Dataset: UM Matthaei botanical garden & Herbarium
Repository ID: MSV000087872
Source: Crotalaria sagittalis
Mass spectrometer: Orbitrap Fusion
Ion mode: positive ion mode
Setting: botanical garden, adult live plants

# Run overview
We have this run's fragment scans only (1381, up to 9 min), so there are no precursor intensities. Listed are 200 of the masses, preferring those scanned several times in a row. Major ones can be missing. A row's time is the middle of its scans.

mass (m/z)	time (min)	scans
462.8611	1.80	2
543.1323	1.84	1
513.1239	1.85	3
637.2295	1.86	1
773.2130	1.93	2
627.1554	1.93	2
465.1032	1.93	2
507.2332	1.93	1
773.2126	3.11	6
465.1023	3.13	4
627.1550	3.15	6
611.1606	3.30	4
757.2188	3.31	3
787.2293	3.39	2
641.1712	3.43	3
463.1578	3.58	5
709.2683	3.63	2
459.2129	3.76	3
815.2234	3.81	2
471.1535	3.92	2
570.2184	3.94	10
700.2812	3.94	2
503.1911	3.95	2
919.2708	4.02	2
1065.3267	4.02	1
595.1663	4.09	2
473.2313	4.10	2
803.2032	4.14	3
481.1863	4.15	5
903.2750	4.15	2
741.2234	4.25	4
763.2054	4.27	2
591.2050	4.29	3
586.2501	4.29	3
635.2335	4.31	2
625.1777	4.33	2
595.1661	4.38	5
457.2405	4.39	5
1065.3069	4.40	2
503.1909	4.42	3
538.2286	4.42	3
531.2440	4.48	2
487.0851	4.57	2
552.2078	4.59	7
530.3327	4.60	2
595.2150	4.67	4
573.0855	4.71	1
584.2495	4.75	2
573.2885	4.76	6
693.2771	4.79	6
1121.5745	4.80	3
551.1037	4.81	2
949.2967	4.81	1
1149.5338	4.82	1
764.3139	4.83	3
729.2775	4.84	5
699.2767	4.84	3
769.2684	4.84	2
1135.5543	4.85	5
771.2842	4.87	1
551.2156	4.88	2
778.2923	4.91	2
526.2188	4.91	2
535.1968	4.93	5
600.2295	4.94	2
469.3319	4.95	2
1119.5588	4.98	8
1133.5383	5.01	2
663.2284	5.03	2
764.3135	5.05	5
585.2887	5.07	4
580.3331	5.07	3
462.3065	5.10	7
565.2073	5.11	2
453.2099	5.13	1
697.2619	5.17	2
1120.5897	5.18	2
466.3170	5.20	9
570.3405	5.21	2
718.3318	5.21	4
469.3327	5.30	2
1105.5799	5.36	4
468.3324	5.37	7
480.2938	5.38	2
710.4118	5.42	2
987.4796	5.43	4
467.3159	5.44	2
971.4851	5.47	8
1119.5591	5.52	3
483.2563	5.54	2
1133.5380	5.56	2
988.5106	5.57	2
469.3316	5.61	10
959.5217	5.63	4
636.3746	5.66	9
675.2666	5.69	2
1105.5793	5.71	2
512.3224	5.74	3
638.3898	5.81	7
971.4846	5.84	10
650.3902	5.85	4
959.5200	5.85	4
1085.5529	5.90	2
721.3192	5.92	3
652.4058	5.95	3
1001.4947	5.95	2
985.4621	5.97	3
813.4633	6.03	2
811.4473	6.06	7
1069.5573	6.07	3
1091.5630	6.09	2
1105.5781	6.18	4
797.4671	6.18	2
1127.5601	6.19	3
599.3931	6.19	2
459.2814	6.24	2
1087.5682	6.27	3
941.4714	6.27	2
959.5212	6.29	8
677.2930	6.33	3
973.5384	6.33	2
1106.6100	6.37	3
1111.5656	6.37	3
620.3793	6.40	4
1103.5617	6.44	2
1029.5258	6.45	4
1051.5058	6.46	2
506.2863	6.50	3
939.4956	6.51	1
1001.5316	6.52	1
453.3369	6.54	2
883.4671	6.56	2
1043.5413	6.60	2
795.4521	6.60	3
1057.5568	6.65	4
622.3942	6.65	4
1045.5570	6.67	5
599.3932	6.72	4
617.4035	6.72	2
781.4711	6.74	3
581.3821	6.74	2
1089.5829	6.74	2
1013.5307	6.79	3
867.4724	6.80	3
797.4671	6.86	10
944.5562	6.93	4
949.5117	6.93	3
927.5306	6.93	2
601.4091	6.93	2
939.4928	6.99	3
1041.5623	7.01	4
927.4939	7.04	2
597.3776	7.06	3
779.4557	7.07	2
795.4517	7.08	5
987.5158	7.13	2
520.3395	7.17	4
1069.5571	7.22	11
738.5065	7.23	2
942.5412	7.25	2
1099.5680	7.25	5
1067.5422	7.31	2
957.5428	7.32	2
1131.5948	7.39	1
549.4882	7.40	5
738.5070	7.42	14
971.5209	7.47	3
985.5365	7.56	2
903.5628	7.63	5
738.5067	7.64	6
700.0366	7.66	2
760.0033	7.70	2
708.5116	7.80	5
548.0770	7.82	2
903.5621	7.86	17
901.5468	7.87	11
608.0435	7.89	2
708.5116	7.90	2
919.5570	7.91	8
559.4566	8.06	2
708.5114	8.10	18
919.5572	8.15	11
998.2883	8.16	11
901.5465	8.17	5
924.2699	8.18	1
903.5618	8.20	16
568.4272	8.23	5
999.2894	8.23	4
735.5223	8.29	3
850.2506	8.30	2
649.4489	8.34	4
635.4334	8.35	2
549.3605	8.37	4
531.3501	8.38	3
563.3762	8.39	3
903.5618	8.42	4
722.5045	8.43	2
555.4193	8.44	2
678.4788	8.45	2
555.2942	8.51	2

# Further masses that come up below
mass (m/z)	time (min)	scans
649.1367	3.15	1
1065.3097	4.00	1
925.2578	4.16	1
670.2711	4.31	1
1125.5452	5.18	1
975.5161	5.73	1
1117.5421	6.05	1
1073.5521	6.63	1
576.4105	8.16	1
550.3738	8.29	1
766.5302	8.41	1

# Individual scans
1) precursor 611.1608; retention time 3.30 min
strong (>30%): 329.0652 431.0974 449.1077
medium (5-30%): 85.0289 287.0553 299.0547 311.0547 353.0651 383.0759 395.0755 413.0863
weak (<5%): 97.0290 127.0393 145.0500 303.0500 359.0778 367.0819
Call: C27H30O16, [M+H]+, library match (level 2). SMILES O=c1cc(-c2ccc(O)c(O)c2)oc2c(C3OC(CO)C(O)C(O)C3OC3OC(CO)C(O)C(O)C3O)c(O)cc(O)c12 Regioisomers cannot be ruled out by MS2. Class: Phenylpropanoids and polyketides / Flavonoids.
Fragment ions: 85.0289 C4H5O2+; 97.0290 C5H5O2+; 127.0393 C6H7O3+; 145.0500 C6H9O4+; 287.0553 C15H11O6+; 299.0547 C16H11O6+; 303.0500 C15H11O7+; 311.0547 C17H11O6+; 329.0652 C17H13O7+; 353.0651 C19H13O7+; 359.0778 C18H15O8+; 367.0819 C20H15O7+; 383.0759 C20H15O8+; 413.0863 C21H17O9+ (C6H14O7 lost); 431.0974 C21H19O10+ (C6H12O6 lost); 449.1077 C21H21O11+ (C6H10O5 lost)

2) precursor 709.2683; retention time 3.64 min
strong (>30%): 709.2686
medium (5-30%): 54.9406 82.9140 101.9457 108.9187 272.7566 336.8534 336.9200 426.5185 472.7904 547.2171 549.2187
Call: [M+Na]+ of C32H46O16; probably Secoisolariciresinol diglucoside, COc1cc(CC(COC2OC(CO)C(O)C(O)C2O)C(COC2OC(CO)C(O)C(O)C2O)Cc2ccc(O)c(OC)c2)ccc1O or a near isomer.

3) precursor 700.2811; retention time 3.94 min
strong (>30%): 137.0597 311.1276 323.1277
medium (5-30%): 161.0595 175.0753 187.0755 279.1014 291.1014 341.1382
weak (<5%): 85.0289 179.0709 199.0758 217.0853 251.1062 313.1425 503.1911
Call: [M+NH4]+ of C32H42O16; a weak lead is COc1cc(C2Oc3c(OC)cc(C=CCOC4OC(CO)C(O)C(O)C4O)cc3C2CO)ccc1OC1OC(CO)C(O)C(O)C1O or something close to it. Class: 2-arylbenzofuran flavonoids.
Fragment ions: 137.0597 C8H9O2+; 161.0595 C10H9O2+; 175.0753 C11H11O2+; 187.0755 C12H11O2+; 251.1062 C17H15O2+; 279.1014 C18H15O3+; 291.1014 C19H15O3+; 311.1276 C19H19O4+; 323.1277 C20H19O4+; 341.1382 C20H21O5+; 503.1911 C26H31O10+ (C6H15NO6 lost)

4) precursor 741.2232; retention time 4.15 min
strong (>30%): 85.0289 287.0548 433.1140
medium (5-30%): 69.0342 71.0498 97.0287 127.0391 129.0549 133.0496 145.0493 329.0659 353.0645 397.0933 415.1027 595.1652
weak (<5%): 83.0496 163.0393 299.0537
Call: Formula C33H40O19, ion [M+H]+. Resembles Grosvenorine (CC1OC(Oc2c(-c3ccc(O)cc3)oc3cc(OC4OC(C)C(O)C(O)C4OC4OC(CO)C(O)C(O)C4O)cc(O)c3c2=O)C(O)C(O)C1O) but not peak for peak; possibly an isomer. Belongs to Phenylpropanoids and polyketides / Flavonoids.
Fragment ions: 71.0498 C4H7O+; 85.0289 C4H5O2+; 127.0391 C6H7O3+; 129.0549 C6H9O3+; 145.0493 C6H9O4+; 287.0548 C15H11O6+; 433.1140 C21H21O10+; 595.1652 C27H31O15+ (C6H10O4 lost)

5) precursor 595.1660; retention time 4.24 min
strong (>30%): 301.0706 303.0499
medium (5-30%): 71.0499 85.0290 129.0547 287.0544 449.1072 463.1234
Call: Tentative: Quercetin-3,7-O-alpha-L-dirhamnopyranoside (C27H30O15, [M+H]+), CC1OC(Oc2cc(O)c3c(=O)c(OC4OC(C)C(O)C(O)C4O)c(-c4ccc(O)c(O)c4)oc3c2)C(O)C(O)C1O, or a close isomer. Belongs to Phenylpropanoids and polyketides / Flavonoids.
Fragment ions: 71.0499 C4H7O+; 85.0290 C4H5O2+; 129.0547 C6H9O3+; 287.0544 C15H11O6+; 303.0499 C15H11O7+; 449.1072 C21H21O11+ (C6H10O4 lost)

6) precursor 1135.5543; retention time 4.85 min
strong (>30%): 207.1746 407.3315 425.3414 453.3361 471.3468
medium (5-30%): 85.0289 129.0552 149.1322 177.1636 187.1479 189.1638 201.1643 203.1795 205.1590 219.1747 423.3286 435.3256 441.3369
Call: [M+H]+ of C54H86O25; a weak lead is CC1OC(OC2C(O)C(CO)OC(OC3C(O)C(OC4C(O)CC5(C)C(CCC6(C)C5CC=C5C7CC(C)(C)CCC7(C(=O)OC7OC(CO)C(O)C(O)C7O)CCC56C)C4(C)CO)OC(C(=O)O)C3O)C2O)C(O)C(O)C1O or something close to it.
Fragment ions: 85.0289 C4H5O2+; 129.0552 C6H9O3+; 177.1636 C13H21+; 187.1479 C14H19+; 189.1638 C14H21+; 201.1643 C15H21+; 203.1795 C15H23+; 205.1590 C14H21O+; 207.1746 C14H23O+; 219.1747 C15H23O+; 407.3315 C29H43O+; 425.3414 C29H45O2+; 435.3256 C30H43O2+; 441.3369 C29H45O3+; 453.3361 C30H45O3+; 471.3468 C30H47O4+

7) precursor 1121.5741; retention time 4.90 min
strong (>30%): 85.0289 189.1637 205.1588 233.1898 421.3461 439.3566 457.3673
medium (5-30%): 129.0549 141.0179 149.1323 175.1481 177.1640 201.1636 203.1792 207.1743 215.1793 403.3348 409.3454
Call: [M+H]+ of C54H88O24; a weak lead is CC1OC(OC2C(OC3C(OC4CCC5(C)C(CCC6(C)C5CC=C5C7CC(C)(C)C(O)C(OC8OC(CO)C(O)C(O)C8O)C7(C)CCC56C)C4(C)CO)OC(C(=O)O)C(O)C3O)OC(CO)C(O)C2O)C(O)C(O)C1O or something close to it. Class: Prenol lipids.
Fragment ions: 85.0289 C4H5O2+; 129.0549 C6H9O3+; 141.0179 C6H5O4+; 175.1481 C13H19+; 177.1640 C13H21+; 189.1637 C14H21+; 201.1636 C15H21+; 203.1792 C15H23+; 205.1588 C14H21O+; 207.1743 C14H23O+; 215.1793 C16H23+; 233.1898 C16H25O+; 403.3348 C30H43+; 409.3454 C29H45O+; 421.3461 C30H45O+; 439.3566 C30H47O2+; 457.3673 C30H49O3+

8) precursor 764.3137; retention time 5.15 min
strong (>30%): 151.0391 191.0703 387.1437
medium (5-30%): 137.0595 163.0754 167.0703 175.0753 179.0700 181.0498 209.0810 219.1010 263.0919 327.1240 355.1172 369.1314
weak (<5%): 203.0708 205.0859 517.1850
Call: [M+NH4]+ of C37H46O16; a weak lead is COc1cc(C2OC(c3cc(OC)c(OC(CO)C(O)c4ccc(OC5OC(CO)C(O)C(O)C5O)c(OC)c4)c(OC)c3)C3COCC23)ccc1O or something close to it. Class: Lignan glycosides.
Fragment ions: 137.0595 C8H9O2+; 151.0391 C8H7O3+; 163.0754 C10H11O2+; 167.0703 C9H11O3+; 175.0753 C11H11O2+; 179.0700 C10H11O3+; 181.0498 C9H9O4+; 191.0703 C11H11O3+; 203.0708 C12H11O3+; 205.0859 C12H13O3+; 209.0810 C11H13O4+; 219.1010 C13H15O3+; 263.0919 C14H15O5+; 327.1240 C19H19O5+; 355.1172 C20H19O6+; 387.1437 C21H23O7+

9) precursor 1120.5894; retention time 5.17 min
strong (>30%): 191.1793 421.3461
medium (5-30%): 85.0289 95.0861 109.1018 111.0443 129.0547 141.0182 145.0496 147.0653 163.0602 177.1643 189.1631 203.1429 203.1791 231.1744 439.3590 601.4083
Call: [M+NH4]+ of C54H86O23; a weak lead is CC1OC(OC2C(CO)OC(OC(=O)C34CCC(C)(C)CC3C3=CCC5C6(C)CCC(OC7OC(C(=O)O)C(O)C(O)C7OC7OC(CO)C(O)C(O)C7O)C(C)(C)C6CCC5(C)C3(C)CC4)C(O)C2O)C(O)C(O)C1O or something close to it.
Fragment ions: 85.0289 C4H5O2+; 95.0861 C7H11+; 109.1018 C8H13+; 111.0443 C6H7O2+; 129.0547 C6H9O3+; 141.0182 C6H5O4+; 145.0496 C6H9O4+; 147.0653 C6H11O4+; 163.0602 C6H11O5+; 177.1643 C13H21+; 189.1631 C14H21+; 191.1793 C14H23+; 203.1429 C14H19O+; 203.1791 C15H23+; 231.1744 C16H23O+; 421.3461 C30H45O+; 439.3590 C30H47O2+

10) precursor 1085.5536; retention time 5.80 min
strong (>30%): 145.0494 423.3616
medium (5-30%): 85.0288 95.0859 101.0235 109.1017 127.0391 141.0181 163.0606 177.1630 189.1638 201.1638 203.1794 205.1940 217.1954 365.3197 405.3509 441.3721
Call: [M+H]+ of C54H84O22; a weak lead is CC1=C(O)C(=O)CC(OC2CC(C)(C)CC3C4=CCC5C6(C)CCC(OC7OC(C(=O)O)C(O)C(O)C7OC7OC(CO)C(O)C(O)C7OC7OC(CO)C(O)C(O)C7O)C(C)(CO)C6CCC5(C)C4(C)CCC23C)O1 or something close to it.
Fragment ions: 85.0288 C4H5O2+; 95.0859 C7H11+; 101.0235 C4H5O3+; 109.1017 C8H13+; 127.0391 C6H7O3+; 141.0181 C6H5O4+; 145.0494 C6H9O4+; 163.0606 C6H11O5+; 177.1630 C13H21+; 189.1638 C14H21+; 201.1638 C15H21+; 203.1794 C15H23+; 217.1954 C16H25+; 365.3197 C27H41+; 405.3509 C30H45+; 423.3616 C30H47O+; 441.3721 C30H49O2+

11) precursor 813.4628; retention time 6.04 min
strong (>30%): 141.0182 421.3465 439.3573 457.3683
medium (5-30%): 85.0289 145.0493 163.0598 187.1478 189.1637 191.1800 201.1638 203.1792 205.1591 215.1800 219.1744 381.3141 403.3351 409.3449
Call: [M+H]+ of C42H68O15; a weak lead is Kudzusaponin SA1, CC1(C)CC2C3=CCC4C5(C)CCC(OC6OC(C(=O)O)C(O)C(O)C6OC6OC(CO)C(O)C(O)C6O)C(C)(CO)C5CCC4(C)C3(C)CCC2(C)C(O)C1O or something close to it.
Fragment ions: 85.0289 C4H5O2+; 141.0182 C6H5O4+; 145.0493 C6H9O4+; 163.0598 C6H11O5+; 187.1478 C14H19+; 189.1637 C14H21+; 191.1800 C14H23+; 201.1638 C15H21+; 203.1792 C15H23+; 205.1591 C14H21O+; 215.1800 C16H23+; 219.1744 C15H23O+; 381.3141 C27H41O+; 403.3351 C30H43+; 409.3449 C29H45O+; 421.3465 C30H45O+; 439.3573 C30H47O2+; 457.3683 C30H49O3+
Ranked candidates for C42H68O15 [M+H]+: Kudzusaponin SA1, CC1(C)CC2C3=CCC4C5(C)CCC(OC6OC(C(=O)O)C(O)C(O)C6OC6OC(CO)C(O)C(O)C6O)C(C)(CO)C5CCC4(C)C3(C)CCC2(C)C(O)C1O: 16%; something else: 84%

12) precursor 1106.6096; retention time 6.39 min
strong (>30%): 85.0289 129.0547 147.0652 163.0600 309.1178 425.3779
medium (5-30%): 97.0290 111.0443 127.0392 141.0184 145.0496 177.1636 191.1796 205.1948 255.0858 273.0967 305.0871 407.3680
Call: [M+NH4]+ of C54H88O22; a weak lead is CC1OC(OC2C(OC3C(OC4CCC5(C)C(CCC6(C)C5CC=C5C7CC(C)(C)CC(O)C7(C)CCC56C)C4(C)C)OC(C(=O)O)C(O)C3O)OC(CO)C(O)C2OC2OC(CO)C(O)C(O)C2O)C(O)C(O)C1O or something close to it. Class: Prenol lipids.
Fragment ions: 85.0289 C4H5O2+; 97.0290 C5H5O2+; 111.0443 C6H7O2+; 127.0392 C6H7O3+; 129.0547 C6H9O3+; 141.0184 C6H5O4+; 145.0496 C6H9O4+; 147.0652 C6H11O4+; 163.0600 C6H11O5+; 177.1636 C13H21+; 191.1796 C14H23+; 205.1948 C15H25+; 255.0858 C12H15O6+; 273.0967 C12H17O7+; 305.0871 C12H17O9+; 309.1178 C12H21O9+; 407.3680 C30H47+; 425.3779 C30H49O+

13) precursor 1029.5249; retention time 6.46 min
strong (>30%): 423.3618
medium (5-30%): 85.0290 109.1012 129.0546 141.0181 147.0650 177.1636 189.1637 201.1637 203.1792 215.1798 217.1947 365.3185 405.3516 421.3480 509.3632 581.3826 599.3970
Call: [M+H]+ of C51H80O21; probably Pisumsaponin I, CC1OC(OC2C(OC3C(OC4CCC5(C)C(CCC6(C)C5CC=C5C7CC(C)(C)CC(OC(=O)CC(=O)O)C7(C)CCC56C)C4(C)CO)OC(C(=O)O)C(O)C3O)OC(CO)C(O)C2O)C(O)C(O)C1O or a near isomer. Class: Prenol lipids.
Fragment ions: 85.0290 C4H5O2+; 109.1012 C8H13+; 129.0546 C6H9O3+; 141.0181 C6H5O4+; 147.0650 C6H11O4+; 177.1636 C13H21+; 189.1637 C14H21+; 201.1637 C15H21+; 203.1792 C15H23+; 215.1798 C16H23+; 217.1947 C16H25+; 405.3516 C30H45+; 421.3480 C30H45O+; 423.3618 C30H47O+; 509.3632 C33H49O4+; 581.3826 C36H53O6+; 599.3970 C36H55O7+
Ranked candidates for C51H80O21 [M+H]+: Pisumsaponin I, CC1OC(OC2C(OC3C(OC4CCC5(C)C(CCC6(C)C5CC=C5C7CC(C)(C)CC(OC(=O)CC(=O)O)C7(C)CCC56C)C4(C)CO)OC(C(=O)O)C(O)C3O)OC(CO)C(O)C2O)C(O)C(O)C1O: 8%; 3-(4'O-Malonyl)Rha(1-2)Gal(1-2)GluA-Soyasaponenol B( NMR), CC1OC(OC2C(OC3C(OC4CCC5(C)C(CCC6(C)C5CC=C5C7CC(C)(C)CC(O)C7(C)CCC56C)C4(C)CO)OC(C(=O)O)C(O)C3O)OC(CO)C(O)C2O)C(O)C(O)C1OC(=O)CC(=O)O: 6%; something else: 86%

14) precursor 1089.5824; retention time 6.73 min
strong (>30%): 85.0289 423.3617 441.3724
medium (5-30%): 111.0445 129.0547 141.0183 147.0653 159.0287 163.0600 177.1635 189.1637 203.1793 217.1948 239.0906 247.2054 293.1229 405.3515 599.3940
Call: [M+H]+ of C54H88O22; a weak lead is CC1OC(OC2C(OC3C(OC4CCC5(C)C(CCC6(C)C5CC=C5C7CC(C)(C)CC(OC8OC(C)C(O)C(O)C8O)C7(C)CCC56C)C4(C)CO)OC(C(=O)O)C(O)C3O)OC(CO)C(O)C2O)C(O)C(O)C1O or something close to it.
Fragment ions: 85.0289 C4H5O2+; 111.0445 C6H7O2+; 129.0547 C6H9O3+; 141.0183 C6H5O4+; 147.0653 C6H11O4+; 159.0287 C6H7O5+; 163.0600 C6H11O5+; 177.1635 C13H21+; 189.1637 C14H21+; 203.1793 C15H23+; 217.1948 C16H25+; 239.0906 C12H15O5+; 247.2054 C17H27O+; 293.1229 C12H21O8+; 405.3515 C30H45+; 423.3617 C30H47O+; 441.3724 C30H49O2+; 599.3940 C36H55O7+

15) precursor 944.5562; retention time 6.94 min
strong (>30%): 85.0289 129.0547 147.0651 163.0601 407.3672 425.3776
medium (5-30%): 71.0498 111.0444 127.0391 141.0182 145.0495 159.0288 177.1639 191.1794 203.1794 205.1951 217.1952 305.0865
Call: C48H78O17, [M+NH4]+, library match (level 2). SMILES CC1OC(OC2C(OC3C(OC4CCC5(C)C(CCC6(C)C5CC=C5C7CC(C)(C)CC(O)C7(C)CCC56C)C4(C)C)OC(C(=O)O)C(O)C3O)OC(CO)C(O)C2O)C(O)C(O)C1O Regioisomers cannot be ruled out by MS2. Class: Prenol lipids.
Fragment ions: 71.0498 C4H7O+; 85.0289 C4H5O2+; 111.0444 C6H7O2+; 127.0391 C6H7O3+; 129.0547 C6H9O3+; 141.0182 C6H5O4+; 145.0495 C6H9O4+; 147.0651 C6H11O4+; 159.0288 C6H7O5+; 163.0601 C6H11O5+; 177.1639 C13H21+; 191.1794 C14H23+; 203.1794 C15H23+; 205.1951 C15H25+; 217.1952 C16H25+; 305.0865 C12H17O9+; 407.3672 C30H47+; 425.3776 C30H49O+

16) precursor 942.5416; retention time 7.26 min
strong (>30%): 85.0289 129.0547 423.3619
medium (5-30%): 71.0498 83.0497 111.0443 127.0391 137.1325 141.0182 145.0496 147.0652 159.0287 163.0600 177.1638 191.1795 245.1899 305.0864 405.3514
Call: [M+NH4]+ of C48H76O17; a weak lead is CC1OC(OC2C(OC3C(OC4CCC5(C)C(CCC6(C)C5CC=C5C7CC(C)(C)CC(=O)C7(C)CCC56C)C4(C)C)OC(C(=O)O)C(O)C3O)OC(CO)C(O)C2O)C(O)C(O)C1O or something close to it. Class: Organooxygen compounds.
Fragment ions: 71.0498 C4H7O+; 83.0497 C5H7O+; 85.0289 C4H5O2+; 111.0443 C6H7O2+; 127.0391 C6H7O3+; 129.0547 C6H9O3+; 137.1325 C10H17+; 141.0182 C6H5O4+; 145.0496 C6H9O4+; 147.0652 C6H11O4+; 159.0287 C6H7O5+; 163.0600 C6H11O5+; 177.1638 C13H21+; 191.1795 C14H23+; 245.1899 C17H25O+; 305.0864 C12H17O9+; 405.3514 C30H45+; 423.3619 C30H47O+
Ranked candidates for C48H76O17 [M+NH4]+: CC1OC(OC2C(OC3C(OC4CCC5(C)C(CCC6(C)C5CC=C5C7CC(C)(C)CC(=O)C7(C)CCC56C)C4(C)C)OC(C(=O)O)C(O)C3O)OC(CO)C(O)C2O)C(O)C(O)C1O: 35%; something else: 65%

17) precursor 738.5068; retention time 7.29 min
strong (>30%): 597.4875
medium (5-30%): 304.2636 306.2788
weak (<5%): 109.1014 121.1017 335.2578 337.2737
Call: [M+H]+ of PE 36:5, C41H72NO8P (rule-based lipid annotation).
Fragment ions: 304.2636 C20H34NO+; 306.2788 C20H36NO+; 337.2737 C21H37O3+; 597.4875 C39H65O4+ (C2H8NO4P lost)

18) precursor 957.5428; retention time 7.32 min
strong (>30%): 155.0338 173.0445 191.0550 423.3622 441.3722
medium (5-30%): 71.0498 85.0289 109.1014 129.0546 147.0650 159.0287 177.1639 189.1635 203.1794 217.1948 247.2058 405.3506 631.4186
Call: [M+H]+ of C49H80O18; a weak lead is COC(=O)C1OC(OC2CCC3(C)C(CCC4(C)C3CC=C3C5CC(C)(C)CC(O)C5(C)CCC34C)C2(C)CO)C(OC2OC(CO)C(O)C(O)C2OC2OC(C)C(O)C(O)C2O)C(O)C1O or something close to it.
Fragment ions: 71.0498 C4H7O+; 85.0289 C4H5O2+; 109.1014 C8H13+; 129.0546 C6H9O3+; 147.0650 C6H11O4+; 155.0338 C7H7O4+; 159.0287 C6H7O5+; 173.0445 C7H9O5+; 177.1639 C13H21+; 189.1635 C14H21+; 191.0550 C7H11O6+; 203.1794 C15H23+; 217.1948 C16H25+; 247.2058 C17H27O+; 405.3506 C30H45+; 423.3622 C30H47O+; 441.3722 C30H49O2+; 631.4186 C37H59O8+

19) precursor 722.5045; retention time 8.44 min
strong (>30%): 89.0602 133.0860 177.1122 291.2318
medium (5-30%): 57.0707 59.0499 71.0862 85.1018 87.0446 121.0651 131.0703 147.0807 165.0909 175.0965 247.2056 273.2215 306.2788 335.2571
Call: [M+NH4]+ of C37H68O12; a weak lead is CCCCCCCCCc1ccc(OCCOCCOCCOCCOCCOCCOCCOCCOCCOCCOCCO)cc1 or something close to it. Class: Phenol ethers.
Fragment ions: 57.0707 C4H9+; 59.0499 C3H7O+; 71.0862 C5H11+; 85.1018 C6H13+; 87.0446 C4H7O2+; 89.0602 C4H9O2+; 121.0651 C8H9O+; 131.0703 C6H11O3+; 133.0860 C6H13O3+; 147.0807 C10H11O+; 165.0909 C10H13O2+; 175.0965 C8H15O4+; 177.1122 C8H17O4+; 247.2056 C17H27O+; 273.2215 C19H29O+; 291.2318 C19H31O2+; 306.2788 C20H36NO+; 335.2571 C21H35O3+
Ranked candidates for C37H68O12 [M+NH4]+: CCCCCCCCCc1ccc(OCCOCCOCCOCCOCCOCCOCCOCCOCCOCCOCCO)cc1: 37%; CCCCCCC(C)(C)c1ccc(OCCOCCOCCOCCOCCOCCOCCOCCOCCOCCOCCO)cc1: 11%; CCC(C)CCC(CC)c1ccc(OCCOCCOCCOCCOCCOCCOCCOCCOCCOCCOCCO)cc1: 6%; something else: 46%

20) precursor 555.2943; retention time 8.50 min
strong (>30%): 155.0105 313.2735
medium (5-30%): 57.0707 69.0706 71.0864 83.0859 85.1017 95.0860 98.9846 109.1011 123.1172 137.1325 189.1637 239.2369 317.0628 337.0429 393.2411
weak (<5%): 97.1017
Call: [M+H-H2O]+ of LPI 16:0, C25H49O12P.
Fragment ions: 57.0707 C4H9+; 69.0706 C5H9+; 71.0864 C5H11+; 83.0859 C6H11+; 85.1017 C6H13+; 95.0860 C7H11+; 97.1017 C7H13+; 98.9846 H4O4P+; 109.1011 C8H13+; 123.1172 C9H15+; 137.1325 C10H17+; 155.0105 C3H8O5P+; 189.1637 C14H21+; 239.2369 C16H31O+; 313.2735 C19H37O3+; 317.0628 C9H18O10P+; 393.2411 C19H38O6P+ (C6H10O5 lost)

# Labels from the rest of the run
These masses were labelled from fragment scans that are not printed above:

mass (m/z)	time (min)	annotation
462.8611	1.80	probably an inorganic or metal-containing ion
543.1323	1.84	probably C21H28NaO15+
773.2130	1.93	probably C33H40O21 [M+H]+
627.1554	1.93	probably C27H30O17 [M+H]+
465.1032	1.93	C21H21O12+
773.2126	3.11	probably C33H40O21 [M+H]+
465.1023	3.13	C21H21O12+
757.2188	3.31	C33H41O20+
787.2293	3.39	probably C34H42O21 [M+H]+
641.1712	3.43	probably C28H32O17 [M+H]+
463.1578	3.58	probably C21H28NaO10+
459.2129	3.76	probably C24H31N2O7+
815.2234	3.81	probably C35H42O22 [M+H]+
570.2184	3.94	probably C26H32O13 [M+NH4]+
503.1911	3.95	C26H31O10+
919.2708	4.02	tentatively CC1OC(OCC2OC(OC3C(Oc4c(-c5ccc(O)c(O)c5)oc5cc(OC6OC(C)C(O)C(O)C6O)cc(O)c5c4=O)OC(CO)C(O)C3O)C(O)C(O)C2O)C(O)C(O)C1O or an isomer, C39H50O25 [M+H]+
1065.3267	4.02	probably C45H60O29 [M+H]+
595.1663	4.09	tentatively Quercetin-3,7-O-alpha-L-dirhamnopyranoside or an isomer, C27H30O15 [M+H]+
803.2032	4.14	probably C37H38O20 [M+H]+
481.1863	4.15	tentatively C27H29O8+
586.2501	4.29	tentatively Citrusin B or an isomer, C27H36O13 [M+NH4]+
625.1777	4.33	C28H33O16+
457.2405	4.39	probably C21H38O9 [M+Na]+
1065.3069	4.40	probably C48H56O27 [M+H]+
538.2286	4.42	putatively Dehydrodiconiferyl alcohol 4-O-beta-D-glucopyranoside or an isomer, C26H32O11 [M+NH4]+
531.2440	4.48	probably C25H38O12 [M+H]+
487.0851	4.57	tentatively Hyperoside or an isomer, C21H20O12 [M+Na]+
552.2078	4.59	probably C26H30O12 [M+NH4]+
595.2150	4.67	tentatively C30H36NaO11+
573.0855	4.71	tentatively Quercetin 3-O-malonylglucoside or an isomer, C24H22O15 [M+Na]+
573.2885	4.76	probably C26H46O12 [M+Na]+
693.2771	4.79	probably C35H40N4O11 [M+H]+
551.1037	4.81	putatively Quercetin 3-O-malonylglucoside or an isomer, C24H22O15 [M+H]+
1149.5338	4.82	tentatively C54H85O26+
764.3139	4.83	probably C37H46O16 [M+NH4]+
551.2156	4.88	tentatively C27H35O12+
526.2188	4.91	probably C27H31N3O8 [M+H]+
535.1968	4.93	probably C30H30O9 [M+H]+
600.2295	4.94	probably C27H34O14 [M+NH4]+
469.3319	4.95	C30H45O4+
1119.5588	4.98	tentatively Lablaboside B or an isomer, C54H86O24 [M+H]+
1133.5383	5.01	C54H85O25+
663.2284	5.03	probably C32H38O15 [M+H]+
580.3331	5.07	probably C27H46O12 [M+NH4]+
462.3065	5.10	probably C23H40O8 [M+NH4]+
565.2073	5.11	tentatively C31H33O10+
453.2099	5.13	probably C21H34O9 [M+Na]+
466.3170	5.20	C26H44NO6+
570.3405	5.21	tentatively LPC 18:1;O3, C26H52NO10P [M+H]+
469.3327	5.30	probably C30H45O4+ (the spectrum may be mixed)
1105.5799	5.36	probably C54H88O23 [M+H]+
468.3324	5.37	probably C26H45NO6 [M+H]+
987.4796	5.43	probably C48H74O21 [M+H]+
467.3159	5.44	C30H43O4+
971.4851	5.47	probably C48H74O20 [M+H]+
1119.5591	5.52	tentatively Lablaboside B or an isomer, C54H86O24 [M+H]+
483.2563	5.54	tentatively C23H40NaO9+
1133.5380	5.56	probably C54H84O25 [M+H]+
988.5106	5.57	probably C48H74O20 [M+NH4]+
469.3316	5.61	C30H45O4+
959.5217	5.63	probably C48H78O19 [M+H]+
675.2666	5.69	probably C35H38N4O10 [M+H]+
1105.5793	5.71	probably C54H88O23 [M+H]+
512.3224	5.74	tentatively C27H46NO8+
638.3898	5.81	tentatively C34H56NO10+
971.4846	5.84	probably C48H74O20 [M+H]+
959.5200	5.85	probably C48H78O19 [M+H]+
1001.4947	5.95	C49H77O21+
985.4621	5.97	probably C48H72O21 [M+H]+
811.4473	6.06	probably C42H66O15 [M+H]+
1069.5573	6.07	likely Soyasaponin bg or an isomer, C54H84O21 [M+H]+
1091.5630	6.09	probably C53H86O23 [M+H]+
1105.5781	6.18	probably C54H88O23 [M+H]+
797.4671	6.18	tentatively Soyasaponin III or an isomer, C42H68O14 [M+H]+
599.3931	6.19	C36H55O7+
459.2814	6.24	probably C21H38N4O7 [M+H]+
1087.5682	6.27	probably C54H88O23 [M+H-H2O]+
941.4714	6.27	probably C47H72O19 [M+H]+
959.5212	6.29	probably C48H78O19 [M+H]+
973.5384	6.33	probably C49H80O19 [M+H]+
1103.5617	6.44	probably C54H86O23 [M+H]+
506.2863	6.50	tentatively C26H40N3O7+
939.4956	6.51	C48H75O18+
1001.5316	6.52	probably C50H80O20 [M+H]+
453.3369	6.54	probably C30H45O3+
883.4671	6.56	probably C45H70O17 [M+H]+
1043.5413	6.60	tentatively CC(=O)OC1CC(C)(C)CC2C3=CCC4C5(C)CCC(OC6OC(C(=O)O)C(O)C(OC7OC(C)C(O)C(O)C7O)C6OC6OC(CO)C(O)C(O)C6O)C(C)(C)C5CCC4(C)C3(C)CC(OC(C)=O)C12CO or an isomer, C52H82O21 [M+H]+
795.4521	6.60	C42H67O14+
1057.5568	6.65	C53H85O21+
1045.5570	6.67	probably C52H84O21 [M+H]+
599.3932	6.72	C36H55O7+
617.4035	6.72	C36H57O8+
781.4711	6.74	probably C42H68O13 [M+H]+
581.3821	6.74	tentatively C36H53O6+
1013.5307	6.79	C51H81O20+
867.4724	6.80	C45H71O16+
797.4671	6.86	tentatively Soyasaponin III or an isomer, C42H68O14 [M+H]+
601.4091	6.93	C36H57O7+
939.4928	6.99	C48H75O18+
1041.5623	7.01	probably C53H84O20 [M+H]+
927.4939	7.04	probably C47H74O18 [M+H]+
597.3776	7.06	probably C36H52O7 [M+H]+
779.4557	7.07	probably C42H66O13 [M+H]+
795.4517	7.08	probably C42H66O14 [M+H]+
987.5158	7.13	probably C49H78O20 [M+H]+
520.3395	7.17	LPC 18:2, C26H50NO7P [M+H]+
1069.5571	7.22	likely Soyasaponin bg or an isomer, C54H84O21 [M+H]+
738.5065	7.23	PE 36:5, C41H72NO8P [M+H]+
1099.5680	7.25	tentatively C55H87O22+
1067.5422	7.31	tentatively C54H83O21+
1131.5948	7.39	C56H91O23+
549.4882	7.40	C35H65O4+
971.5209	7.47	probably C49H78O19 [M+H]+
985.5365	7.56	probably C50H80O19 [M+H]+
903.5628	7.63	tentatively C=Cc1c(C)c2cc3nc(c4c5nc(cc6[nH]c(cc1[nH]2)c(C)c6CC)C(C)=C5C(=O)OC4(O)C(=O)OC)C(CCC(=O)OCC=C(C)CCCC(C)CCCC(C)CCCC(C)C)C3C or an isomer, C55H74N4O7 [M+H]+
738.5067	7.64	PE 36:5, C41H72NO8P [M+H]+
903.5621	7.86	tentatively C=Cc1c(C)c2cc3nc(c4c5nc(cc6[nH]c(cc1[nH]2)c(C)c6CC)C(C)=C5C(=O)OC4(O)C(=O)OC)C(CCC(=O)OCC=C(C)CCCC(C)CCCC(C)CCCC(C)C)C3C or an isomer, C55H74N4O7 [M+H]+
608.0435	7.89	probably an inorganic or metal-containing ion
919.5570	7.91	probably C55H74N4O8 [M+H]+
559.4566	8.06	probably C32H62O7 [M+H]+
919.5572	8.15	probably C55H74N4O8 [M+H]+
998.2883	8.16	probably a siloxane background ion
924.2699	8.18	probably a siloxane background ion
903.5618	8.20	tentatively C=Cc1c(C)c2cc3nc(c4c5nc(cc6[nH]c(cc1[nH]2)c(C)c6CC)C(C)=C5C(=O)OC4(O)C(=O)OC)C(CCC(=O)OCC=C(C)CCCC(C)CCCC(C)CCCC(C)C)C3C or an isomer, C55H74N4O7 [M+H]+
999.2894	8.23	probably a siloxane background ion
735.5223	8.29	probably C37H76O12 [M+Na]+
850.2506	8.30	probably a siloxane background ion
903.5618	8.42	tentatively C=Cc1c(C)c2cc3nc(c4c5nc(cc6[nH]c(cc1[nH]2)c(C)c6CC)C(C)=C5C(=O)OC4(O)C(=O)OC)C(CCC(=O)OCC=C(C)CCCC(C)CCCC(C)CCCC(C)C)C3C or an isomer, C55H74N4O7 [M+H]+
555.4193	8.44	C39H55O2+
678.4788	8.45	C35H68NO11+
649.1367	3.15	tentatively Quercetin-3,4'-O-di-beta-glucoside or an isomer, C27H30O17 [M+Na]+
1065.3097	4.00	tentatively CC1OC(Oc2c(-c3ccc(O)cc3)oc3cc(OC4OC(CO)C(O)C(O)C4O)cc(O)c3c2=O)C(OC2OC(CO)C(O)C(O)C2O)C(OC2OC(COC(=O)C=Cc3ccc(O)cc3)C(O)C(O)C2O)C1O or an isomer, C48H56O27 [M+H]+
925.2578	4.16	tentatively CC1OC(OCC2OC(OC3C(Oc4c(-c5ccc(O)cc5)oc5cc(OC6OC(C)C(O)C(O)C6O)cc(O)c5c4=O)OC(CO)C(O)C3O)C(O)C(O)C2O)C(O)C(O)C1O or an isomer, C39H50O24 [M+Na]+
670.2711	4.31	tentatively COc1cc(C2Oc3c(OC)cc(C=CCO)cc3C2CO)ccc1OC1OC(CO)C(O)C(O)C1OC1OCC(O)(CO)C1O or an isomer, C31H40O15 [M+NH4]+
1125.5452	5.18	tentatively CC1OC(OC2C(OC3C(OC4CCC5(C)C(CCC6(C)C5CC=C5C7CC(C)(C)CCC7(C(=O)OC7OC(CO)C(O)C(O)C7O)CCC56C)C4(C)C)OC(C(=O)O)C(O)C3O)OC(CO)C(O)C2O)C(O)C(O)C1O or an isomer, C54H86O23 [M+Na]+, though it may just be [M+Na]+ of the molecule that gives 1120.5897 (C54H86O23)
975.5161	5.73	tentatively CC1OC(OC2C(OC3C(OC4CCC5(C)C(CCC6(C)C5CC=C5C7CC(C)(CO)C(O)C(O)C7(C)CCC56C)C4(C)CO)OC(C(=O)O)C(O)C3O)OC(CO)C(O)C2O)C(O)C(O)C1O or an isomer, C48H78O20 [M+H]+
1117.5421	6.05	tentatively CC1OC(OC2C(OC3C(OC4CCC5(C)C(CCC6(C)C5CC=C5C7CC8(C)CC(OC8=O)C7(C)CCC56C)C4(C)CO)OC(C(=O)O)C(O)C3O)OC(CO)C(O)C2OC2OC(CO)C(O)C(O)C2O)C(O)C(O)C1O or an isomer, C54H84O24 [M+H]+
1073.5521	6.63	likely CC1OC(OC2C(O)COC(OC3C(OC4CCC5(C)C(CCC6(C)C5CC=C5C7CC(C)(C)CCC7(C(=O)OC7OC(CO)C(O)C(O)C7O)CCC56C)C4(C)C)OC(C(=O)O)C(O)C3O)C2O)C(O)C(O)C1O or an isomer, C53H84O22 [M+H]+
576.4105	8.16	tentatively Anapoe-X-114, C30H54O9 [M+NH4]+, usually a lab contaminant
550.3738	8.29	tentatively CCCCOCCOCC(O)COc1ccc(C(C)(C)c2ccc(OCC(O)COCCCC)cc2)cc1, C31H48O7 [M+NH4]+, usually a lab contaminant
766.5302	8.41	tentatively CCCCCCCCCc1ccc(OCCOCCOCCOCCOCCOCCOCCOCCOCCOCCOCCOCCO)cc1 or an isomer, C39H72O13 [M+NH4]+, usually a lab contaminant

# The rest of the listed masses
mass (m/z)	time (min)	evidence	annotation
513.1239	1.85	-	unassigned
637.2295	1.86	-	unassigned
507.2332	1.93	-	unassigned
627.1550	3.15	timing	probably [M+H]+ of the molecule that gives 649.1367 (tentatively Quercetin-3,4'-O-di-beta-glucoside or an isomer)
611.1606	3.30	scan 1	putatively O=c1cc(-c2ccc(O)c(O)c2)oc2c(C3OC(CO)C(O)C(O)C3OC3OC(CO)C(O)C(O)C3O)c(O)cc(O)c12 or an isomer, C27H30O16 [M+H]+
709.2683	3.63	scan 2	likely Secoisolariciresinol diglucoside or an isomer, C32H46O16 [M+Na]+
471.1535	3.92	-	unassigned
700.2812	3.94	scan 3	tentatively COc1cc(C2Oc3c(OC)cc(C=CCOC4OC(CO)C(O)C(O)C4O)cc3C2CO)ccc1OC1OC(CO)C(O)C(O)C1O or an isomer, C32H42O16 [M+NH4]+
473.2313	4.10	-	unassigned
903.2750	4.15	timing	probably [M+H]+ of the molecule that gives 925.2578 (C39H50O24)
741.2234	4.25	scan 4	tentatively Grosvenorine or an isomer, C33H40O19 [M+H]+
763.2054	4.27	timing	probably [M+Na]+ of the molecule that gives 741.2234 (tentatively Grosvenorine or an isomer)
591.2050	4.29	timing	probably [M+Na]+ of the molecule that gives 586.2501 (tentatively Citrusin B or an isomer)
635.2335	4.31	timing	probably [M+H-H2O]+ of the molecule that gives 670.2711 (C31H40O15)
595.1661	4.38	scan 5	tentatively Quercetin-3,7-O-alpha-L-dirhamnopyranoside or an isomer, C27H30O15 [M+H]+
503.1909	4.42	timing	probably [M+H-H2O]+ of the molecule that gives 538.2286 (C26H32O11)
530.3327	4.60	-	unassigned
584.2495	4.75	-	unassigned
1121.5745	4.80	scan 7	tentatively CC1OC(OC2C(OC3C(OC4CCC5(C)C(CCC6(C)C5CC=C5C7CC(C)(C)C(O)C(OC8OC(CO)C(O)C(O)C8O)C7(C)CCC56C)C4(C)CO)OC(C(=O)O)C(O)C3O)OC(CO)C(O)C2O)C(O)C(O)C1O or an isomer, C54H88O24 [M+H]+
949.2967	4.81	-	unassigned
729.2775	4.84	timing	probably [M+H-H2O]+ of the molecule that gives 764.3139 (C37H46O16)
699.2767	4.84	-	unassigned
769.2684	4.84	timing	probably [M+Na]+ of the molecule that gives 764.3139 (C37H46O16)
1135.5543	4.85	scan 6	tentatively CC1OC(OC2C(O)C(CO)OC(OC3C(O)C(OC4C(O)CC5(C)C(CCC6(C)C5CC=C5C7CC(C)(C)CCC7(C(=O)OC7OC(CO)C(O)C(O)C7O)CCC56C)C4(C)CO)OC(C(=O)O)C3O)C2O)C(O)C(O)C1O or an isomer, C54H86O25 [M+H]+
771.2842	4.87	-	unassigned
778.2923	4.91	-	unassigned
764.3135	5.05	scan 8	tentatively COc1cc(C2OC(c3cc(OC)c(OC(CO)C(O)c4ccc(OC5OC(CO)C(O)C(O)C5O)c(OC)c4)c(OC)c3)C3COCC23)ccc1O or an isomer, C37H46O16 [M+NH4]+
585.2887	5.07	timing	probably [M+Na]+ of the molecule that gives 580.3331 (C27H46O12)
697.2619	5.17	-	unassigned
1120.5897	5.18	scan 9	tentatively CC1OC(OC2C(CO)OC(OC(=O)C34CCC(C)(C)CC3C3=CCC5C6(C)CCC(OC7OC(C(=O)O)C(O)C(O)C7OC7OC(CO)C(O)C(O)C7O)C(C)(C)C6CCC5(C)C3(C)CC4)C(O)C2O)C(O)C(O)C1O or an isomer, C54H86O23 [M+NH4]+
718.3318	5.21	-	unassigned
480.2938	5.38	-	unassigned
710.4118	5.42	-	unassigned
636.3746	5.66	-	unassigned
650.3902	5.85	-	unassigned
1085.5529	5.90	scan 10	tentatively CC1=C(O)C(=O)CC(OC2CC(C)(C)CC3C4=CCC5C6(C)CCC(OC7OC(C(=O)O)C(O)C(O)C7OC7OC(CO)C(O)C(O)C7OC7OC(CO)C(O)C(O)C7O)C(C)(CO)C6CCC5(C)C4(C)CCC23C)O1 or an isomer, C54H84O22 [M+H]+
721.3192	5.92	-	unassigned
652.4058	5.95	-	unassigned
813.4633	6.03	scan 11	tentatively Kudzusaponin SA1 or an isomer, C42H68O15 [M+H]+
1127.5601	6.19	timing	probably [M+Na]+ of the molecule that gives 1105.5781 (C54H88O23)
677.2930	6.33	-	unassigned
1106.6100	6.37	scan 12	tentatively CC1OC(OC2C(OC3C(OC4CCC5(C)C(CCC6(C)C5CC=C5C7CC(C)(C)CC(O)C7(C)CCC56C)C4(C)C)OC(C(=O)O)C(O)C3O)OC(CO)C(O)C2OC2OC(CO)C(O)C(O)C2O)C(O)C(O)C1O or an isomer, C54H88O22 [M+NH4]+
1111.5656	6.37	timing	probably [M+Na]+ of the molecule that gives 1106.6100 (C54H88O22)
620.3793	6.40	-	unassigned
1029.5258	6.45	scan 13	likely Pisumsaponin I or an isomer, C51H80O21 [M+H]+
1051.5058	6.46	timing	probably [M+Na]+ of the molecule that gives 1029.5258 (likely Pisumsaponin I or an isomer)
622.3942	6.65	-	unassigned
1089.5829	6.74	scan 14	tentatively CC1OC(OC2C(OC3C(OC4CCC5(C)C(CCC6(C)C5CC=C5C7CC(C)(C)CC(OC8OC(C)C(O)C(O)C8O)C7(C)CCC56C)C4(C)CO)OC(C(=O)O)C(O)C3O)OC(CO)C(O)C2O)C(O)C(O)C1O or an isomer, C54H88O22 [M+H]+
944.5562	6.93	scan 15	putatively CC1OC(OC2C(OC3C(OC4CCC5(C)C(CCC6(C)C5CC=C5C7CC(C)(C)CC(O)C7(C)CCC56C)C4(C)C)OC(C(=O)O)C(O)C3O)OC(CO)C(O)C2O)C(O)C(O)C1O or an isomer, C48H78O17 [M+NH4]+
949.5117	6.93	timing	probably [M+Na]+ of the molecule that gives 944.5562 (C48H78O17)
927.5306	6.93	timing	probably [M+H]+ of the molecule that gives 944.5562 (C48H78O17)
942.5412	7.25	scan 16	tentatively CC1OC(OC2C(OC3C(OC4CCC5(C)C(CCC6(C)C5CC=C5C7CC(C)(C)CC(=O)C7(C)CCC56C)C4(C)C)OC(C(=O)O)C(O)C3O)OC(CO)C(O)C2O)C(O)C(O)C1O or an isomer, C48H76O17 [M+NH4]+
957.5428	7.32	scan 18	tentatively COC(=O)C1OC(OC2CCC3(C)C(CCC4(C)C3CC=C3C5CC(C)(C)CC(O)C5(C)CCC34C)C2(C)CO)C(OC2OC(CO)C(O)C(O)C2OC2OC(C)C(O)C(O)C2O)C(O)C1O or an isomer, C49H80O18 [M+H]+
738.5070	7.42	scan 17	PE 36:5, C41H72NO8P [M+H]+
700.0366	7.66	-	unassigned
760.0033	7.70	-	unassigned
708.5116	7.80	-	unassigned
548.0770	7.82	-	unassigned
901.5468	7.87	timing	probably [M+H-H2O]+ of the molecule that gives 919.5570 (C55H74N4O8)
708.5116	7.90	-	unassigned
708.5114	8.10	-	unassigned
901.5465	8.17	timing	probably [M+H-H2O]+ of the molecule that gives 919.5572 (C55H74N4O8)
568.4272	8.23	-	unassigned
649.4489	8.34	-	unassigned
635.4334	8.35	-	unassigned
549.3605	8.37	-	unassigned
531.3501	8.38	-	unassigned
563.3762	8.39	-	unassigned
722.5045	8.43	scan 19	tentatively CCCCCCCCCc1ccc(OCCOCCOCCOCCOCCOCCOCCOCCOCCOCCOCCO)cc1 or an isomer, C37H68O12 [M+NH4]+, usually a lab contaminant
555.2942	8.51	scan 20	LPI 16:0, C25H49O12P [M+H-H2O]+

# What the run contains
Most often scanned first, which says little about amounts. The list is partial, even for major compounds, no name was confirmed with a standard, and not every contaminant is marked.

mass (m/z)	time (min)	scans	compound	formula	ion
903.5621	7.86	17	tentatively C=Cc1c(C)c2cc3nc(c4c5nc(cc6[nH]c(cc1[nH]2)c(C)c6CC)C(C)=C5C(=O)OC4(O)C(=O)OC)C(CCC(=O)OCC=C(C)CCCC(C)CCCC(C)CCCC(C)C)C3C or an isomer	C55H74N4O7	[M+H]+
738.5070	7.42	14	PE 36:5	C41H72NO8P	[M+H]+
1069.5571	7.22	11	likely Soyasaponin bg or an isomer	C54H84O21	[M+H]+
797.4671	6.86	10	tentatively Soyasaponin III or an isomer	C42H68O14	[M+H]+
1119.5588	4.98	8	tentatively Lablaboside B or an isomer	C54H86O24	[M+H]+
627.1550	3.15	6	tentatively Quercetin-3,4'-O-di-beta-glucoside or an isomer	C27H30O17	probably [M+H]+
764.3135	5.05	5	tentatively COc1cc(C2OC(c3cc(OC)c(OC(CO)C(O)c4ccc(OC5OC(CO)C(O)C(O)C5O)c(OC)c4)c(OC)c3)C3COCC23)ccc1O or an isomer	C37H46O16	[M+NH4]+
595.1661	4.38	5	tentatively Quercetin-3,7-O-alpha-L-dirhamnopyranoside or an isomer	C27H30O15	[M+H]+
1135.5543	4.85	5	tentatively CC1OC(OC2C(O)C(CO)OC(OC3C(O)C(OC4C(O)CC5(C)C(CCC6(C)C5CC=C5C7CC(C)(C)CCC7(C(=O)OC7OC(CO)C(O)C(O)C7O)CCC56C)C4(C)CO)OC(C(=O)O)C3O)C2O)C(O)C(O)C1O or an isomer	C54H86O25	[M+H]+
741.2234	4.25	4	tentatively Grosvenorine or an isomer	C33H40O19	[M+H]+
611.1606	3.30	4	putatively O=c1cc(-c2ccc(O)c(O)c2)oc2c(C3OC(CO)C(O)C(O)C3OC3OC(CO)C(O)C(O)C3O)c(O)cc(O)c12 or an isomer	C27H30O16	[M+H]+
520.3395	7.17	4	LPC 18:2	C26H50NO7P	[M+H]+
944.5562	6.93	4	putatively CC1OC(OC2C(OC3C(OC4CCC5(C)C(CCC6(C)C5CC=C5C7CC(C)(C)CC(O)C7(C)CCC56C)C4(C)C)OC(C(=O)O)C(O)C3O)OC(CO)C(O)C2O)C(O)C(O)C1O or an isomer	C48H78O17	[M+NH4]+
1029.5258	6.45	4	likely Pisumsaponin I or an isomer	C51H80O21	[M+H]+
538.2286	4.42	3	putatively Dehydrodiconiferyl alcohol 4-O-beta-D-glucopyranoside or an isomer	C26H32O11	[M+NH4]+
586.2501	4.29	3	tentatively Citrusin B or an isomer	C27H36O13	[M+NH4]+
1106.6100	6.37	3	tentatively CC1OC(OC2C(OC3C(OC4CCC5(C)C(CCC6(C)C5CC=C5C7CC(C)(C)CC(O)C7(C)CCC56C)C4(C)C)OC(C(=O)O)C(O)C3O)OC(CO)C(O)C2OC2OC(CO)C(O)C(O)C2O)C(O)C(O)C1O or an isomer	C54H88O22	[M+NH4]+
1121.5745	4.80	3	tentatively CC1OC(OC2C(OC3C(OC4CCC5(C)C(CCC6(C)C5CC=C5C7CC(C)(C)C(O)C(OC8OC(CO)C(O)C(O)C8O)C7(C)CCC56C)C4(C)CO)OC(C(=O)O)C(O)C3O)OC(CO)C(O)C2O)C(O)C(O)C1O or an isomer	C54H88O24	[M+H]+
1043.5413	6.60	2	tentatively CC(=O)OC1CC(C)(C)CC2C3=CCC4C5(C)CCC(OC6OC(C(=O)O)C(O)C(OC7OC(C)C(O)C(O)C7O)C6OC6OC(CO)C(O)C(O)C6O)C(C)(C)C5CCC4(C)C3(C)CC(OC(C)=O)C12CO or an isomer	C52H82O21	[M+H]+
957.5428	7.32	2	tentatively COC(=O)C1OC(OC2CCC3(C)C(CCC4(C)C3CC=C3C5CC(C)(C)CC(O)C5(C)CCC34C)C2(C)CO)C(OC2OC(CO)C(O)C(O)C2OC2OC(C)C(O)C(O)C2O)C(O)C1O or an isomer	C49H80O18	[M+H]+
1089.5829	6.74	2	tentatively CC1OC(OC2C(OC3C(OC4CCC5(C)C(CCC6(C)C5CC=C5C7CC(C)(C)CC(OC8OC(C)C(O)C(O)C8O)C7(C)CCC56C)C4(C)CO)OC(C(=O)O)C(O)C3O)OC(CO)C(O)C2O)C(O)C(O)C1O or an isomer	C54H88O22	[M+H]+
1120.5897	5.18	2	tentatively CC1OC(OC2C(CO)OC(OC(=O)C34CCC(C)(C)CC3C3=CCC5C6(C)CCC(OC7OC(C(=O)O)C(O)C(O)C7OC7OC(CO)C(O)C(O)C7O)C(C)(C)C6CCC5(C)C3(C)CC4)C(O)C2O)C(O)C(O)C1O or an isomer	C54H86O23	[M+NH4]+
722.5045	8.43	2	tentatively CCCCCCCCCc1ccc(OCCOCCOCCOCCOCCOCCOCCOCCOCCOCCOCCO)cc1 or an isomer, usually a lab contaminant	C37H68O12	[M+NH4]+
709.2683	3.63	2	likely Secoisolariciresinol diglucoside or an isomer	C32H46O16	[M+Na]+
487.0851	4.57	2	tentatively Hyperoside or an isomer	C21H20O12	[M+Na]+
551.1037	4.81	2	putatively Quercetin 3-O-malonylglucoside or an isomer	C24H22O15	[M+H]+
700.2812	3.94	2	tentatively COc1cc(C2Oc3c(OC)cc(C=CCOC4OC(CO)C(O)C(O)C4O)cc3C2CO)ccc1OC1OC(CO)C(O)C(O)C1O or an isomer	C32H42O16	[M+NH4]+
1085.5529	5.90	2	tentatively CC1=C(O)C(=O)CC(OC2CC(C)(C)CC3C4=CCC5C6(C)CCC(OC7OC(C(=O)O)C(O)C(O)C7OC7OC(CO)C(O)C(O)C7OC7OC(CO)C(O)C(O)C7O)C(C)(CO)C6CCC5(C)C4(C)CCC23C)O1 or an isomer	C54H84O22	[M+H]+
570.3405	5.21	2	tentatively LPC 18:1;O3	C26H52NO10P	[M+H]+
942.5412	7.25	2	tentatively CC1OC(OC2C(OC3C(OC4CCC5(C)C(CCC6(C)C5CC=C5C7CC(C)(C)CC(=O)C7(C)CCC56C)C4(C)C)OC(C(=O)O)C(O)C3O)OC(CO)C(O)C2O)C(O)C(O)C1O or an isomer	C48H76O17	[M+NH4]+
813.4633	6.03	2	tentatively Kudzusaponin SA1 or an isomer	C42H68O15	[M+H]+
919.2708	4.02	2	tentatively CC1OC(OCC2OC(OC3C(Oc4c(-c5ccc(O)c(O)c5)oc5cc(OC6OC(C)C(O)C(O)C6O)cc(O)c5c4=O)OC(CO)C(O)C3O)C(O)C(O)C2O)C(O)C(O)C1O or an isomer	C39H50O25	[M+H]+
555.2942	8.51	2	LPI 16:0	C25H49O12P	[M+H-H2O]+
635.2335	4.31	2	tentatively COc1cc(C2Oc3c(OC)cc(C=CCO)cc3C2CO)ccc1OC1OC(CO)C(O)C(O)C1OC1OCC(O)(CO)C1O or an isomer	C31H40O15	probably [M+H-H2O]+
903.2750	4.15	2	tentatively CC1OC(OCC2OC(OC3C(Oc4c(-c5ccc(O)cc5)oc5cc(OC6OC(C)C(O)C(O)C6O)cc(O)c5c4=O)OC(CO)C(O)C3O)C(O)C(O)C2O)C(O)C(O)C1O or an isomer	C39H50O24	probably [M+H]+
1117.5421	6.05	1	tentatively CC1OC(OC2C(OC3C(OC4CCC5(C)C(CCC6(C)C5CC=C5C7CC8(C)CC(OC8=O)C7(C)CCC56C)C4(C)CO)OC(C(=O)O)C(O)C3O)OC(CO)C(O)C2OC2OC(CO)C(O)C(O)C2O)C(O)C(O)C1O or an isomer	C54H84O24	[M+H]+
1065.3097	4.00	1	tentatively CC1OC(Oc2c(-c3ccc(O)cc3)oc3cc(OC4OC(CO)C(O)C(O)C4O)cc(O)c3c2=O)C(OC2OC(CO)C(O)C(O)C2O)C(OC2OC(COC(=O)C=Cc3ccc(O)cc3)C(O)C(O)C2O)C1O or an isomer	C48H56O27	[M+H]+
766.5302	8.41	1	tentatively CCCCCCCCCc1ccc(OCCOCCOCCOCCOCCOCCOCCOCCOCCOCCOCCOCCO)cc1 or an isomer, usually a lab contaminant	C39H72O13	[M+NH4]+
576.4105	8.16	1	tentatively Anapoe-X-114, usually a lab contaminant	C30H54O9	[M+NH4]+
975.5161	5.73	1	tentatively CC1OC(OC2C(OC3C(OC4CCC5(C)C(CCC6(C)C5CC=C5C7CC(C)(CO)C(O)C(O)C7(C)CCC56C)C4(C)CO)OC(C(=O)O)C(O)C3O)OC(CO)C(O)C2O)C(O)C(O)C1O or an isomer	C48H78O20	[M+H]+
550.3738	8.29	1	tentatively CCCCOCCOCC(O)COc1ccc(C(C)(C)c2ccc(OCC(O)COCCCC)cc2)cc1, usually a lab contaminant	C31H48O7	[M+NH4]+
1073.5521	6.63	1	likely CC1OC(OC2C(O)COC(OC3C(OC4CCC5(C)C(CCC6(C)C5CC=C5C7CC(C)(C)CCC7(C(=O)OC7OC(CO)C(O)C(O)C7O)CCC56C)C4(C)C)OC(C(=O)O)C(O)C3O)C2O)C(O)C(O)C1O or an isomer	C53H84O22	[M+H]+